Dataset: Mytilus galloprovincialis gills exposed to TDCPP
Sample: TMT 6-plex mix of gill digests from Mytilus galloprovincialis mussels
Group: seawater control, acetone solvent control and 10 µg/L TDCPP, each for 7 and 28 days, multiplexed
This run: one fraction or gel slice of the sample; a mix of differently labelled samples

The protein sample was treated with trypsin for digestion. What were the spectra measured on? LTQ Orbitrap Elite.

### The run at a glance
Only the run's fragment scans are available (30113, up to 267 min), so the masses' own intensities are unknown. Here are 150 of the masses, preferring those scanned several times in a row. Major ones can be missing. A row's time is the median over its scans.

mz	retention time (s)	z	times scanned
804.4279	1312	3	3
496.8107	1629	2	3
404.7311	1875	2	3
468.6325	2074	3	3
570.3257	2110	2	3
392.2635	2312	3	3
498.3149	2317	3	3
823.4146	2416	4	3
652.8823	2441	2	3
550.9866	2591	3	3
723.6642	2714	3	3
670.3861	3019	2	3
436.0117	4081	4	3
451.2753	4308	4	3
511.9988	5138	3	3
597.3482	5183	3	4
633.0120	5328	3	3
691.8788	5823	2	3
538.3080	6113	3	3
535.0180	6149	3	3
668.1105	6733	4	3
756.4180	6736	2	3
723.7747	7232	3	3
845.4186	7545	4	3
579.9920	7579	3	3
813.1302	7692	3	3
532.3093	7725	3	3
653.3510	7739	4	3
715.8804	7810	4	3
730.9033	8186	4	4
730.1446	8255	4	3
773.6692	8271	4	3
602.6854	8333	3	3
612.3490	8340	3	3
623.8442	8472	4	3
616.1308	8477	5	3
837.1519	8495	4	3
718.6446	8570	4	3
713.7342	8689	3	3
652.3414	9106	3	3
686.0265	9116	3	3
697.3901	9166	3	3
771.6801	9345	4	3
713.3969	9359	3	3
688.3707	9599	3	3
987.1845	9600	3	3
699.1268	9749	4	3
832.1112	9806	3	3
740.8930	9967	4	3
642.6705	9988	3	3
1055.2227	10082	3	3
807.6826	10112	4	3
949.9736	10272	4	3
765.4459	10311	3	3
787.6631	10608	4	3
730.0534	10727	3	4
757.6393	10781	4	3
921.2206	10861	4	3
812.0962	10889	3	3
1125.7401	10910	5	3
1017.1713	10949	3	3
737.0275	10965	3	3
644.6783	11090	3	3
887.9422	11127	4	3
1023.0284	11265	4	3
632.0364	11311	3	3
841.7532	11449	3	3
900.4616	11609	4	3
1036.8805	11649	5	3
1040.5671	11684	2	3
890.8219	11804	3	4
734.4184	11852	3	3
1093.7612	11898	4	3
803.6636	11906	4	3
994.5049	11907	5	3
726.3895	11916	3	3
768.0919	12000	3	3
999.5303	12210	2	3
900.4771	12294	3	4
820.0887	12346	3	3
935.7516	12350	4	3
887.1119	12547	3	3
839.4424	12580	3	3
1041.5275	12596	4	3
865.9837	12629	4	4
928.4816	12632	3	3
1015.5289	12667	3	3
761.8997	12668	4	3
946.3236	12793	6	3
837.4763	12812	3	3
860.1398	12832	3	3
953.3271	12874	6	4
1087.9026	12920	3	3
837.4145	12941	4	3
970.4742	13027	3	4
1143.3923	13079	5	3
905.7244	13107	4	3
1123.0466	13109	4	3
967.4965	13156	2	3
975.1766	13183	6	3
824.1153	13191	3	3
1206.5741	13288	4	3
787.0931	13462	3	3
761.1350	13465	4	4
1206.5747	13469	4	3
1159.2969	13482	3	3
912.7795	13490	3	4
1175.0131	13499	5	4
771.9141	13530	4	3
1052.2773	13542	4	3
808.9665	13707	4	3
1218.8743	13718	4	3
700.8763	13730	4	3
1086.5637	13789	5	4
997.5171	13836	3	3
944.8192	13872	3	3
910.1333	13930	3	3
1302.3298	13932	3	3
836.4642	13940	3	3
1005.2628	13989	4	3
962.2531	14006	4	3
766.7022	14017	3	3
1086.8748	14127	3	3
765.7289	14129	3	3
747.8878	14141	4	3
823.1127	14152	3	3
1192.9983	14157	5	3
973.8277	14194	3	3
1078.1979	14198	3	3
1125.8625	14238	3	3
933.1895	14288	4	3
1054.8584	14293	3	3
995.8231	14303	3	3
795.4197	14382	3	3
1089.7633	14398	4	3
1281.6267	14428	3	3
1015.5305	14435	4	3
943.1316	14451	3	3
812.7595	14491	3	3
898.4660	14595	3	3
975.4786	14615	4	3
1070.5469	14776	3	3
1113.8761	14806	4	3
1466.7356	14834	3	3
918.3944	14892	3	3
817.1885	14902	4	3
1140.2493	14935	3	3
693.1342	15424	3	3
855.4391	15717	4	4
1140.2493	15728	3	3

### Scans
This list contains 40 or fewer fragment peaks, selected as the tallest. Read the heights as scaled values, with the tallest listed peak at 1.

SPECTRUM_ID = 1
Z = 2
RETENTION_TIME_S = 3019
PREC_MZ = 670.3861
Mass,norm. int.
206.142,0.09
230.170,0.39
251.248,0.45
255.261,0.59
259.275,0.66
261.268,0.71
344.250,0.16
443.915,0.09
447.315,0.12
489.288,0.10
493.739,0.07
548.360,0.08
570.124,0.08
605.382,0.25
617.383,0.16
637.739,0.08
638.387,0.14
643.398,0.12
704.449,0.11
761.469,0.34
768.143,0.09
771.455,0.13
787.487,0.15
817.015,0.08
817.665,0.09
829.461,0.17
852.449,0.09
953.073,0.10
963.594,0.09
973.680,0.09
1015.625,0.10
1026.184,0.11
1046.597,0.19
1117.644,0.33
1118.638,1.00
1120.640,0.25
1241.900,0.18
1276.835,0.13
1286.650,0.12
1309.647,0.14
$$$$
Match: (tmt)-GTTM(ox)VGTAK(tmt) (90%)
Peak labels: 447.315 -> y2; 548.360 -> y3; 605.382 -> y4; 704.449 -> y5; 489.288 -> b3; 787.487 -> y6-64; 829.461 -> b7-64; 638.387 -> precursor-64(2+); 230.170 -> tag ion

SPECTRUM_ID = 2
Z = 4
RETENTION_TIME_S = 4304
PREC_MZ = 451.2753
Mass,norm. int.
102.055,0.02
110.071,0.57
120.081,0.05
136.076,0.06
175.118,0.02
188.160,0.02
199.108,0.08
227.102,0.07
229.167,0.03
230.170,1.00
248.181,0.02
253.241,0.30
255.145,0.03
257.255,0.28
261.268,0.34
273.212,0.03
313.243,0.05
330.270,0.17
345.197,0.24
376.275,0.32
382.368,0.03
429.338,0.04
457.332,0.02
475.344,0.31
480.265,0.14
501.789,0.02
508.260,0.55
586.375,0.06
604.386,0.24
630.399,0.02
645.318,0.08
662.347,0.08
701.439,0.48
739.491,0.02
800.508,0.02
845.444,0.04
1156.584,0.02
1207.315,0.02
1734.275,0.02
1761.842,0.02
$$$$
Match: (tmt)-DYHK(tmt)VPEVK(tmt) (99%)
Peak labels: 376.275 -> y1; 475.344 -> y2; 604.386 -> y3; 701.439 -> y4; 800.508 -> y5; 345.197 -> b1; 508.260 -> b2; 645.318 -> b3; 501.789 -> b4(2+); 457.332 -> y2-18; 586.375 -> y3-18; 480.265 -> a2; 199.108 -> int PE-28; 227.102 -> int PE; 102.055 -> imm E; 110.071 -> imm H; 136.076 -> imm Y; 230.170 -> tag ion

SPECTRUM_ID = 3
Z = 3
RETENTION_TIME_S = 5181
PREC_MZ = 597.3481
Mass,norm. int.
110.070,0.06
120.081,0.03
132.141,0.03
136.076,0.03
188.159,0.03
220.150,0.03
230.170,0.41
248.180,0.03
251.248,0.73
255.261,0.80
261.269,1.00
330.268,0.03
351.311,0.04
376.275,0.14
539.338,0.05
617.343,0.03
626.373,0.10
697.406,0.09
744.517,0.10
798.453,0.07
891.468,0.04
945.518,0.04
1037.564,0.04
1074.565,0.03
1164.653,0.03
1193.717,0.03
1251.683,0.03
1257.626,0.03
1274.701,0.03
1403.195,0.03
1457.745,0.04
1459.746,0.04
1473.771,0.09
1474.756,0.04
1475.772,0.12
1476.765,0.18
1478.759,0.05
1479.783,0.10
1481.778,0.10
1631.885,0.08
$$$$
Match: (tmt)-EK(tmt)EFTASYK(tmt) (90%)
Peak labels: 376.275 -> y1; 539.338 -> y2; 626.373 -> y3; 697.406 -> y4; 798.453 -> y5; 945.518 -> y6; 1074.565 -> y7; 1164.653 -> b6; 1251.683 -> b7; 617.343 -> b7-18(2+); 120.081 -> imm F; 136.076 -> imm Y; 230.170 -> tag ion

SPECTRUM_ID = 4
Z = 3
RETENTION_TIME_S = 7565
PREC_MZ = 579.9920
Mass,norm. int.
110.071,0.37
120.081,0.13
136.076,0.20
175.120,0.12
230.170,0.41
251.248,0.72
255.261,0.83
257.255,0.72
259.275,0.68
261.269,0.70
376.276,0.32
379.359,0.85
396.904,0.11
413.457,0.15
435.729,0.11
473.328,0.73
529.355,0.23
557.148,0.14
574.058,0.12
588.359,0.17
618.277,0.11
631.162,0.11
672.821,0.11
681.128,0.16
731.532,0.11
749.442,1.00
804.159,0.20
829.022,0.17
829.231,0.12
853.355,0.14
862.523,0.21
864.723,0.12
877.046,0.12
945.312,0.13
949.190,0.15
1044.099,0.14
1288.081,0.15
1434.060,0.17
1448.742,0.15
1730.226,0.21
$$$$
Match: (tmt)-LVSYGIAGC(cam)DPK(tmt) (99%)
Peak labels: 376.276 -> y1; 473.328 -> y2; 588.359 -> y3; 529.355 -> b3; 749.442 -> b5; 862.523 -> b6; 136.076 -> imm Y; 230.170 -> tag ion

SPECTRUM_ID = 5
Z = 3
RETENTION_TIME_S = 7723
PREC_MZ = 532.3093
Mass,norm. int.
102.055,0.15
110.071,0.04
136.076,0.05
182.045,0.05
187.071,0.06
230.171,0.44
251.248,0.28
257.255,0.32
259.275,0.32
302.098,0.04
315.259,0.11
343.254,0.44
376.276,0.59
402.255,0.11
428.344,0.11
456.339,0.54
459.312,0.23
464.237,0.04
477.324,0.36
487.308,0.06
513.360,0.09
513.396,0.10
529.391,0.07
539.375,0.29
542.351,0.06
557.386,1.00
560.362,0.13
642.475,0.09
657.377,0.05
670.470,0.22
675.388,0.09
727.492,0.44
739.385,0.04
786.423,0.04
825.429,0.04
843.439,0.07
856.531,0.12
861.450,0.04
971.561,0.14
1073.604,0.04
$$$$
Match: (tmt)-LITLGEDM(ox)TK(tmt) (99%)
Peak labels: 376.276 -> y1; 477.324 -> y2; 739.385 -> y4; 343.254 -> b1; 456.339 -> b2; 557.386 -> b3; 670.470 -> b4; 727.492 -> b5; 856.531 -> b6; 971.561 -> b7; 459.312 -> y2-18; 560.362 -> y3-64; 675.388 -> y4-64; 861.450 -> y6-64; 539.375 -> b3-18; 315.259 -> a1; 428.344 -> a2; 529.391 -> a3; 642.475 -> a4; 187.071 -> int GE; 302.098 -> int GED; 102.055 -> imm E; 230.171 -> tag ion

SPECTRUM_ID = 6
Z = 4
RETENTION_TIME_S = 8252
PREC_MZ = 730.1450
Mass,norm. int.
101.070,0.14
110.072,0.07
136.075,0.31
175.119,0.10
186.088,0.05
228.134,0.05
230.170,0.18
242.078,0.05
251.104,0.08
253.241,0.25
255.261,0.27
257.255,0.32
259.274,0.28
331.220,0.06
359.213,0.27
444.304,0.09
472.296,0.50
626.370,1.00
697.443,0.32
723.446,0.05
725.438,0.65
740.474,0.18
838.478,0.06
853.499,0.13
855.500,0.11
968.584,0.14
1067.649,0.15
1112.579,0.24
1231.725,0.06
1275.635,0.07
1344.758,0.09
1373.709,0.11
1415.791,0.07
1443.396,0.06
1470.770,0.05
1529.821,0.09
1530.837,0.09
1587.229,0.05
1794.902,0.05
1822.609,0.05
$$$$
Match: (tmt)-EIPGVQGSDYINANYVLDAHK(tmt)R (99%)
Peak labels: 175.119 -> y1; 740.474 -> y4; 855.500 -> y5; 968.584 -> y6; 1067.649 -> y7; 1344.758 -> y9; 1415.791 -> y10; 359.213 -> b1; 472.296 -> b2; 626.370 -> b4; 725.438 -> b5; 853.499 -> b6; 1112.579 -> b9; 1275.635 -> b10; 723.446 -> y4-17; 838.478 -> y5-17; 331.220 -> a1; 444.304 -> a2; 697.443 -> a5; 186.088 -> int QG; 228.134 -> int VQ; 101.070 -> imm Q; 110.072 -> imm H; 136.075 -> imm Y; 230.170 -> tag ion

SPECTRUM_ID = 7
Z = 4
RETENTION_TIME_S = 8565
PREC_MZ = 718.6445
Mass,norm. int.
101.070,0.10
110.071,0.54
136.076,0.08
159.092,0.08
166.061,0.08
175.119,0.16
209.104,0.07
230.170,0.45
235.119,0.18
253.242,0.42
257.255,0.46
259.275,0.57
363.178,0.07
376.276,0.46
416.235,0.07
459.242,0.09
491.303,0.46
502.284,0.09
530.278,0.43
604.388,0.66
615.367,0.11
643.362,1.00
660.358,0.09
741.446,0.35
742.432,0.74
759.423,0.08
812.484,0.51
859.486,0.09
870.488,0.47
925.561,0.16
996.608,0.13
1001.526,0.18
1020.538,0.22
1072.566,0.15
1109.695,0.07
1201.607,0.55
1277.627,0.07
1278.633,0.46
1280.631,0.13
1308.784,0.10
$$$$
Match: (tmt)-DNALVQMAEPHQAQLAIAHLDK(tmt) (99%)
Peak labels: 376.276 -> y1; 491.303 -> y2; 604.388 -> y3; 741.446 -> y4; 812.484 -> y5; 925.561 -> y6; 996.608 -> y7; 1109.695 -> y8; 1308.784 -> y10; 459.242 -> b2; 530.278 -> b3; 643.362 -> b4; 742.432 -> b5; 870.488 -> b6; 1001.526 -> b7; 1072.566 -> b8; 1201.607 -> b9; 502.284 -> a3; 615.367 -> a4; 209.104 -> int AH; 235.119 -> int PH; 363.178 -> int PHQ; 101.070 -> imm Q; 110.071 -> imm H; 230.170 -> tag ion

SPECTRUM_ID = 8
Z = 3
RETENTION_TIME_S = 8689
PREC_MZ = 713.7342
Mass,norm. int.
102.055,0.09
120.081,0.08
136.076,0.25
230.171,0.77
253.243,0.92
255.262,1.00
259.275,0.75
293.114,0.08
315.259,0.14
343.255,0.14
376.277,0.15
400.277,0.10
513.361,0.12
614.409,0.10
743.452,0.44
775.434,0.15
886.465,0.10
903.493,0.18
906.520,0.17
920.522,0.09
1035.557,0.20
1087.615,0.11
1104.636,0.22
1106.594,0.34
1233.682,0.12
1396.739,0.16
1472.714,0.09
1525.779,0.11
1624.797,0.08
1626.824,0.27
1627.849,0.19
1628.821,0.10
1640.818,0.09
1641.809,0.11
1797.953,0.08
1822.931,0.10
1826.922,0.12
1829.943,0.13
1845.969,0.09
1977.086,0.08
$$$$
Match: (tmt)-LGLTEYEAIQEMRK(tmt) (99%)
Peak labels: 376.277 -> y1; 920.522 -> y5; 1104.636 -> y7; 1233.682 -> y8; 1396.739 -> y9; 1525.779 -> y10; 1626.824 -> y11; 343.255 -> b1; 400.277 -> b2; 513.361 -> b3; 614.409 -> b4; 743.452 -> b5; 906.520 -> b6; 1035.557 -> b7; 1106.594 -> b8; 775.434 -> y4-17; 903.493 -> y5-17; 1087.615 -> y7-17; 315.259 -> a1; 293.114 -> int EY; 102.055 -> imm E; 136.076 -> imm Y; 230.171 -> tag ion

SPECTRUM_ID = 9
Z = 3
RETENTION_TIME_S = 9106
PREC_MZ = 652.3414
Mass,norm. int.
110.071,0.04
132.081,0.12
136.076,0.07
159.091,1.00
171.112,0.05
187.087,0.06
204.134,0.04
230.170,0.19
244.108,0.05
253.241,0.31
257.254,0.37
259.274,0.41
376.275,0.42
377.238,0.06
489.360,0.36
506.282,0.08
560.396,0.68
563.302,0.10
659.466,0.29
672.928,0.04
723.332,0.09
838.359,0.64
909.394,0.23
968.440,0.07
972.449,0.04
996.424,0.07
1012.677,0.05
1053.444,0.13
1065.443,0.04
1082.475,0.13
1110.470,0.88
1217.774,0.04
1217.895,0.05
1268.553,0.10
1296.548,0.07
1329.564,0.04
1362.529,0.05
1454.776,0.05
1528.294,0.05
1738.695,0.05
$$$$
Match: (tmt)-FEGC(cam)DASGGWVAIK(tmt) (99%)
Peak labels: 376.275 -> y1; 489.360 -> y2; 560.396 -> y3; 659.466 -> y4; 377.238 -> b1; 506.282 -> b2; 563.302 -> b3; 723.332 -> b4; 838.359 -> b5; 909.394 -> b6; 996.424 -> b7; 1053.444 -> b8; 1110.470 -> b9; 1296.548 -> b10; 968.440 -> a7; 1082.475 -> a9; 1268.553 -> a10; 171.112 -> int VA; 244.108 -> int GW; 159.091 -> imm W; 230.170 -> tag ion

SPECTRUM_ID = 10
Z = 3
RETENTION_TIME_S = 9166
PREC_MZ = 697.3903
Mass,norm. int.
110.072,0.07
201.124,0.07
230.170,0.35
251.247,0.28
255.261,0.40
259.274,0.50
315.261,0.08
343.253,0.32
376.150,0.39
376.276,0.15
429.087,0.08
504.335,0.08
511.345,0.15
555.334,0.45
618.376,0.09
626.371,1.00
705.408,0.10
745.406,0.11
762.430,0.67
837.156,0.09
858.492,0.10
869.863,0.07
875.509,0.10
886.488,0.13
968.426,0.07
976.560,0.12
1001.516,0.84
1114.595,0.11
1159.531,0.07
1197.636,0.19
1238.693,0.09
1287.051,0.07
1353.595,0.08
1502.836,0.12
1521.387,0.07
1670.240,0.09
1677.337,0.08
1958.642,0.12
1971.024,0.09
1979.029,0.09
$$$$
Match: (tmt)-LPDAPYDITIGSNQK(tmt) (99%)
Peak labels: 376.276 -> y1; 504.335 -> y2; 618.376 -> y3; 705.408 -> y4; 762.430 -> y5; 875.509 -> y6; 976.560 -> y7; 343.253 -> b1; 555.334 -> b3; 626.371 -> b4; 886.488 -> b6; 1001.516 -> b7; 1114.595 -> b8; 745.406 -> y5-17; 858.492 -> y6-17; 1197.636 -> b9-18; 315.261 -> a1; 376.150 -> int PYD; 230.170 -> tag ion

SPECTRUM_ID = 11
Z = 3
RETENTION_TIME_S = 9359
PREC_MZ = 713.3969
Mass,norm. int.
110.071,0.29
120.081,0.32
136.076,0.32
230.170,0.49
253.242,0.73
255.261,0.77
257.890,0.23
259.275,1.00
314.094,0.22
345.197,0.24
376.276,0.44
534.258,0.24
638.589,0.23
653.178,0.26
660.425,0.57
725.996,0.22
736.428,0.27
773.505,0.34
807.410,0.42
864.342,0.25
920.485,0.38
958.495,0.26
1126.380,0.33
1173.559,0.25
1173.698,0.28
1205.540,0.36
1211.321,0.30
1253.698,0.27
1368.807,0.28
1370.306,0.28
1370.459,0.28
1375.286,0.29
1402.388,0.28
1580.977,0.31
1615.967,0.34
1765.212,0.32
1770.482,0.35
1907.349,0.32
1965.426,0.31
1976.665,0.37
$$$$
Match: (tmt)-DPYTTLTDTQIGNLK(tmt) (90%)
Peak labels: 376.276 -> y1; 660.425 -> y4; 773.505 -> y5; 345.197 -> b1; 807.410 -> b5; 920.485 -> b6; 136.076 -> imm Y; 230.170 -> tag ion

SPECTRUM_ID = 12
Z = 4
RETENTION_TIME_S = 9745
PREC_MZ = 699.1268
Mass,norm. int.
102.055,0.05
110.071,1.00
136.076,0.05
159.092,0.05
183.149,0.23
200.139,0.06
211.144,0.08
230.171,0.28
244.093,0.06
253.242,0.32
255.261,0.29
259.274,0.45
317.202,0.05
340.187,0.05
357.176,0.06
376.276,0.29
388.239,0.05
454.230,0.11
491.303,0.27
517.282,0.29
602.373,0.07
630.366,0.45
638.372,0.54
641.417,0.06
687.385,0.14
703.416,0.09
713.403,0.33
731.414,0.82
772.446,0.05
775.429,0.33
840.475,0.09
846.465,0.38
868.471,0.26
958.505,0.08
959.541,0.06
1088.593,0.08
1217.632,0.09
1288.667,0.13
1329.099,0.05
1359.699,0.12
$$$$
Match: (tmt)-SAELTHPIENIAAEEIAHFDK(tmt) (99%)
Peak labels: 376.276 -> y1; 491.303 -> y2; 638.372 -> y3; 775.429 -> y4; 846.465 -> y5; 1088.593 -> y7; 1217.632 -> y8; 1288.667 -> y9; 1359.699 -> y10; 317.202 -> b1; 388.239 -> b2; 517.282 -> b3; 630.366 -> b4; 731.414 -> b5; 868.471 -> b6; 713.403 -> b5-18; 602.373 -> a4; 703.416 -> a5; 840.475 -> a6; 183.149 -> int PI-28; 211.144 -> int PI; 244.093 -> int EN; 340.187 -> int PIE; 357.176 -> int IEN; 454.230 -> int PIEN; 102.055 -> imm E; 110.071 -> imm H; 230.171 -> tag ion

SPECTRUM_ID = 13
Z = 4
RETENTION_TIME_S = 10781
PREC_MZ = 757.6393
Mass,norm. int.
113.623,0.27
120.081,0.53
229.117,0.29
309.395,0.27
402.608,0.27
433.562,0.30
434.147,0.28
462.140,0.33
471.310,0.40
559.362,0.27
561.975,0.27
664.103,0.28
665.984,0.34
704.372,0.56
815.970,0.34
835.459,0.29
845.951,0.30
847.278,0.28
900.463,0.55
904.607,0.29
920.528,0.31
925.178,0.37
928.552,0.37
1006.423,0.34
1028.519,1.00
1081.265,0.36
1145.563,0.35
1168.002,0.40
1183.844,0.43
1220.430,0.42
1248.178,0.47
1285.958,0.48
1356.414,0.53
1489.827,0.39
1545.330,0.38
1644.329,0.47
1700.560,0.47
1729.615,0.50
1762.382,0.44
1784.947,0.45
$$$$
Match: (tmt)-LQQEDGQFALVAAC(cam)AAGGIGHGMLVER (60%)
Peak labels: 704.372 -> y6; 471.310 -> b2; 900.463 -> b6; 1028.519 -> b7; 120.081 -> imm F

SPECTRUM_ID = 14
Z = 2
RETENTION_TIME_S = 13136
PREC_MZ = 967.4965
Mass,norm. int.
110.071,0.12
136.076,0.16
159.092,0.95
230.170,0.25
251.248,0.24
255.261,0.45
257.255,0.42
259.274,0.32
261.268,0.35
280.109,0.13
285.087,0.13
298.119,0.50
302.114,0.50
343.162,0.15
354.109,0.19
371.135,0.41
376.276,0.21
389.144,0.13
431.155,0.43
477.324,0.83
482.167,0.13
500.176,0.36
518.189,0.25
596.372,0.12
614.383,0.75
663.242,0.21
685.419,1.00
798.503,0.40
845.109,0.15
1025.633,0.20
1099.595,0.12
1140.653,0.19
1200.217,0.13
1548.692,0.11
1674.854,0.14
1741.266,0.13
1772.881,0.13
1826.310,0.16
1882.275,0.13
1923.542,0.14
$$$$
Match: (ac)-SWDSYIDNLIAHTK(tmt) (99%)
Peak labels: 376.276 -> y1; 477.324 -> y2; 614.383 -> y3; 685.419 -> y4; 798.503 -> y5; 1025.633 -> y7; 1140.653 -> y8; 431.155 -> b3; 518.189 -> b4; 596.372 -> y3-18; 298.119 -> b2-18; 500.176 -> b4-18; 663.242 -> b5-18; 302.114 -> int WD; 343.162 -> int IDN; 371.135 -> int WDS-18; 389.144 -> int WDS; 110.071 -> imm H; 136.076 -> imm Y; 159.092 -> imm W; 230.170 -> tag ion

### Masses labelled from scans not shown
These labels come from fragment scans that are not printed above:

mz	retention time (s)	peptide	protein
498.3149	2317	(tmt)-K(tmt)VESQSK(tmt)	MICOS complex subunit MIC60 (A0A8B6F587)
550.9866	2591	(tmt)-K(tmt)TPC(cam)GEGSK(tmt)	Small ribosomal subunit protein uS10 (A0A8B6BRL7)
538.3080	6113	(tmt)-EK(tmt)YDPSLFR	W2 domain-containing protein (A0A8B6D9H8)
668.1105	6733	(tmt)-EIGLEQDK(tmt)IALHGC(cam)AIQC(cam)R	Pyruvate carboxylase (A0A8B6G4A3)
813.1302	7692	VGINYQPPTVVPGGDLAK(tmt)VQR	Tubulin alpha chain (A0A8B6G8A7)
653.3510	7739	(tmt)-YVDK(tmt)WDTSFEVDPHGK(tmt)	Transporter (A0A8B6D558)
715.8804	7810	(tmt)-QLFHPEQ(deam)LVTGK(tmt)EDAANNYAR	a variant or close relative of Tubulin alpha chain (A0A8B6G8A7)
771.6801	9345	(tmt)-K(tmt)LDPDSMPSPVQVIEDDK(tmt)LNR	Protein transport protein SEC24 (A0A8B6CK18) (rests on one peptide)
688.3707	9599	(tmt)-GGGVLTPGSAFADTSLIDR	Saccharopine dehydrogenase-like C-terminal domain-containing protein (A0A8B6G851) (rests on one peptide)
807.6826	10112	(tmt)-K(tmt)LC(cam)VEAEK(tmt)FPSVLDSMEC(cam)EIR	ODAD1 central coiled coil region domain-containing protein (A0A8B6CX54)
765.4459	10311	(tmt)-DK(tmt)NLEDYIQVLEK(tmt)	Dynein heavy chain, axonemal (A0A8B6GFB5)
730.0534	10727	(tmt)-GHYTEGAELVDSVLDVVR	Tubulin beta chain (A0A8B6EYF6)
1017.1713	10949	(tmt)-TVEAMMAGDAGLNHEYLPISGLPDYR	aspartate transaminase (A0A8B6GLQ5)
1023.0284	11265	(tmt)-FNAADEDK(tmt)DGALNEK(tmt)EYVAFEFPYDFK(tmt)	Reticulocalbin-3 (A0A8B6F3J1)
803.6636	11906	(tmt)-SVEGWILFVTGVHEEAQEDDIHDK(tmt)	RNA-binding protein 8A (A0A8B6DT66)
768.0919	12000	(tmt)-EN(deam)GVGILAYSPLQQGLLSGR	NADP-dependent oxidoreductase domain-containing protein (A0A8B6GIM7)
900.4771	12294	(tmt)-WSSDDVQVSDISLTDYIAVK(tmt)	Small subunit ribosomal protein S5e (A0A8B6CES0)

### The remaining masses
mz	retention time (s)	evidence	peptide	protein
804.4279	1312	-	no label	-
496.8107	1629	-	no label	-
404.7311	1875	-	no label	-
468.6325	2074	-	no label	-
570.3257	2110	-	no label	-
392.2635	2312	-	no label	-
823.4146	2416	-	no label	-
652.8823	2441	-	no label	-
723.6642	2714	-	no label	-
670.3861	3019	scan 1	(tmt)-GTTM(ox)VGTAK(tmt)	Uncharacterized protein (A0A8B6C5U0)
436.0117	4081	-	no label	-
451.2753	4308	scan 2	(tmt)-DYHK(tmt)VPEVK(tmt)	Creatine kinase (A0A8B6CKS3)
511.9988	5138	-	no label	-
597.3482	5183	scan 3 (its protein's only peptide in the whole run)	(tmt)-EK(tmt)EFTASYK(tmt)	Uncharacterized protein (A0A8B6GFL2) (rests on one peptide)
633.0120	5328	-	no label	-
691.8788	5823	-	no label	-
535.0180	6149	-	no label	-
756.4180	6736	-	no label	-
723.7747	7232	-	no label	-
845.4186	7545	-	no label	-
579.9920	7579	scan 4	(tmt)-LVSYGIAGC(cam)DPK(tmt)	Acetyl-CoA acyltransferase 2 (A0A8B6C5G7)
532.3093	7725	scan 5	(tmt)-LITLGEDM(ox)TK(tmt)	Protein disulfide-isomerase (A0A8B6EJ02)
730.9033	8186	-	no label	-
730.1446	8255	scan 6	(tmt)-EIPGVQGSDYINANYVLDAHK(tmt)R	protein-tyrosine-phosphatase (A0A8B6H169)
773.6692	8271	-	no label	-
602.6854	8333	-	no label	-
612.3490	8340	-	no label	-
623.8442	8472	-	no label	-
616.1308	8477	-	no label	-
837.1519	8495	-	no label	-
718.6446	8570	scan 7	(tmt)-DNALVQMAEPHQAQLAIAHLDK(tmt)	Polypyrimidine tract-binding protein 1 (A0A8B6BKT4)
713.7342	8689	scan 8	(tmt)-LGLTEYEAIQEMRK(tmt)	Creatine kinase (A0A8B6G3F1)
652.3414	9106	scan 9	(tmt)-FEGC(cam)DASGGWVAIK(tmt)	Uncharacterized protein (A0A8B6HIV7)
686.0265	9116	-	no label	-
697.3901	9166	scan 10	(tmt)-LPDAPYDITIGSNQK(tmt)	Uncharacterized protein (A0A8B6HNV5)
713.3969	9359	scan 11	(tmt)-DPYTTLTDTQIGNLK(tmt)	Uncharacterized protein (A0A8B6BW23)
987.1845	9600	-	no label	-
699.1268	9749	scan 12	(tmt)-SAELTHPIENIAAEEIAHFDK(tmt)	MgC1q6
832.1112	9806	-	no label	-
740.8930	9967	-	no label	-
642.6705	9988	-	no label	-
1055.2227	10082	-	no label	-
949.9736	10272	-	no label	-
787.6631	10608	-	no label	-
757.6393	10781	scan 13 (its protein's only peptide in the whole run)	(tmt)-LQQEDGQFALVAAC(cam)AAGGIGHGMLVER (uncertain)	acetyl-CoA C-acyltransferase (A0A8B6C1E9), if the peptide is right (rests on one peptide)
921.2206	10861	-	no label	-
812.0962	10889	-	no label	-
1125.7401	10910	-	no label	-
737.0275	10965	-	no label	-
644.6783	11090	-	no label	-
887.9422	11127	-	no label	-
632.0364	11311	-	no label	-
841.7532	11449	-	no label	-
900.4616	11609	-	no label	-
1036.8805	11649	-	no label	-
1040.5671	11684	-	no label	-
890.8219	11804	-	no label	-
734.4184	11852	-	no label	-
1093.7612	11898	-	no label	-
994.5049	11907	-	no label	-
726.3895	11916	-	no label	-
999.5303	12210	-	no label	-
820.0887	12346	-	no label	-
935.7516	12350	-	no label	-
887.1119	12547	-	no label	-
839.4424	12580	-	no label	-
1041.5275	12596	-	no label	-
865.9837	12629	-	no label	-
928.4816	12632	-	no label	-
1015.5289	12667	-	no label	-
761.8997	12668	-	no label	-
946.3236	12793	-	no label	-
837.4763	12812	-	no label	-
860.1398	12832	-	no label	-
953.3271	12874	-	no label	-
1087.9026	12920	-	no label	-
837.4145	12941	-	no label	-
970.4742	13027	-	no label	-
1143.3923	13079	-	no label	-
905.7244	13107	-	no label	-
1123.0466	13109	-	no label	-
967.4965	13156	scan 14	(ac)-SWDSYIDNLIAHTK(tmt)	Profilin (A0A8B6FT25)
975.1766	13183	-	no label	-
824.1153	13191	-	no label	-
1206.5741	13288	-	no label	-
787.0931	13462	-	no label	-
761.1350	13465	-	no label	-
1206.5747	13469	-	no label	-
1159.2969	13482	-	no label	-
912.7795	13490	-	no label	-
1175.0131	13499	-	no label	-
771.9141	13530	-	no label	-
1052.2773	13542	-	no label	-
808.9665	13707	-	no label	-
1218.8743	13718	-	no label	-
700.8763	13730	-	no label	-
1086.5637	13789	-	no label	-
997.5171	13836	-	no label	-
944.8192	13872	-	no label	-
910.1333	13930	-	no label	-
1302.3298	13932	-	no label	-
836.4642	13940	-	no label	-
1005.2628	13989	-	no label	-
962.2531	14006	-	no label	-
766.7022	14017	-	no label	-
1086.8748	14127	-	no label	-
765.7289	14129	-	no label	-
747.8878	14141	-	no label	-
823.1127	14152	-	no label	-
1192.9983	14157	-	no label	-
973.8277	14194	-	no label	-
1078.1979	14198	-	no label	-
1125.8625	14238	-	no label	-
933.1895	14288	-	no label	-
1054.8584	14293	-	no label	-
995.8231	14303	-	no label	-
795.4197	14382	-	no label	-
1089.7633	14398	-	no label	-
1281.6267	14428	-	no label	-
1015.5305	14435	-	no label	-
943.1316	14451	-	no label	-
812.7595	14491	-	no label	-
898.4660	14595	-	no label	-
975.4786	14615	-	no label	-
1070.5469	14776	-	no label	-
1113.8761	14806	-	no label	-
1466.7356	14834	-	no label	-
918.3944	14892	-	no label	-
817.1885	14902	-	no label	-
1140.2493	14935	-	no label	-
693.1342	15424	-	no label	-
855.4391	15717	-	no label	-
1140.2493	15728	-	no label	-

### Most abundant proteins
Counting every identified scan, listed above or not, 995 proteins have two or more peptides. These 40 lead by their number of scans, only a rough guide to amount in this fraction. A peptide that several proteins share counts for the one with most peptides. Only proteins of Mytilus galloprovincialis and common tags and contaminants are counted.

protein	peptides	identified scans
Actin (MGAL_10B092169A, A0A8B6GYR0)	32	83
Tubulin beta chain (MGAL_10B065237, A0A8B6EYF6)	24	57
Tubulin alpha chain (MGAL_10B003789, A0A8B6G8A7)	28	55
Rootletin (MGAL_10B030738, A0A8B6DTX0)	39	50
Uncharacterized protein (MGAL_10B077567, A0A8B6HIV7)	30	40
Tektin (MGAL_10B026084, A0A8B6GHQ1)	17	32
Calponin-homology (CH) domain-containing protein (MGAL_10B092334B, A0A8B6CDM1)	27	30
Dynein heavy chain, axonemal (MGAL_10B085544, A0A8B6FT09)	28	29
Dynein heavy chain, axonemal (MGAL_10B063050, A0A8B6DPS1)	26	29
Spectrin alpha (MGAL_10B045158, A0A8B6D810)	24	29
Creatine kinase (MGAL_10B039074, A0A8B6G3F1)	16	29
Myosin heavy chain (MGAL_10B062845, A0A8B6EPW8)	25	28
Collagen, type VI, alpha (MGAL_10B022863, A0A8B6H779)	24	28
Major vault protein (MGAL_10B062589, A0A8B6C847)	19	26
Endoplasmic reticulum chaperone BIP (MGAL_10B043700, A0A8B6DZ82)	18	26
ATP synthase subunit alpha (MGAL_10B056553, A0A8B6CRC1)	18	26
Protein disulfide-isomerase (MGAL_10B011470, A0A8B6EJ02)	16	26
Thymosin beta (MGAL_10B004180, A0A8B6DFA7)	18	24
Uncharacterized protein (MGAL_10B067132, A0A8B6CJ24)	18	23
Putative C1q domain containing protein MgC1q6 (MgC1q6, F0V443)	8	23
Heat shock 70kDa protein 1/8 (MGAL_10B072421, A0A8B6E734)	17	22
SCO-spondin (MGAL_10B040589, A0A8B6DPQ0)	17	20
Protein disulfide-isomerase (MGAL_10B041861, A0A8B6G1S8)	12	20
Transglutaminase-like domain-containing protein (MGAL_10B086807, A0A8B6H439)	17	18
Heat shock protein 90 (hsp90-2, C0Z203)	16	18
Glyceraldehyde-3-phosphate dehydrogenase (MGAL_10B004219, A0A8B6DZ81)	11	18
Adenosylhomocysteinase (MGAL_10B091492, A0A8B6DSL8)	14	17
Isocitrate dehydrogenase [NADP] (I1VYX4)	12	17
EF-hand domain-containing protein (MGAL_10B074860, A0A8B6GHU1)	15	16
Heat shock protein 90kDa beta (MGAL_10B072105, A0A8B6BR27)	14	16
Short-chain collagen C4-like (MGAL_10B013661, A0A8B6FC70)	10	16
Spectrin beta chain (MGAL_10B079156, A0A8B6DD73)	15	15
Elongation factor 2 (MGAL_10B026869, A0A8B6EYD8)	13	15
Elongation factor 1-alpha (EF1-alpha, Q6BD10)	13	15
Clathrin heavy chain (MGAL_10B026917, A0A8B6GYC9)	12	15
Mitochondria-eating protein (MGAL_10B062351, A0A8B6E8G2)	11	15
IF rod domain-containing protein (MGAL_10B045472, A0A8B6FYZ0)	14	14
Heterogeneous nuclear ribonucleoprotein R (MGAL_10B033442, A0A8B6EPK5)	13	14
Tropomyosin (P91958)	11	14
T-complex protein 1 subunit gamma (MGAL_10B045518, A0A8B6E7D7)	11	14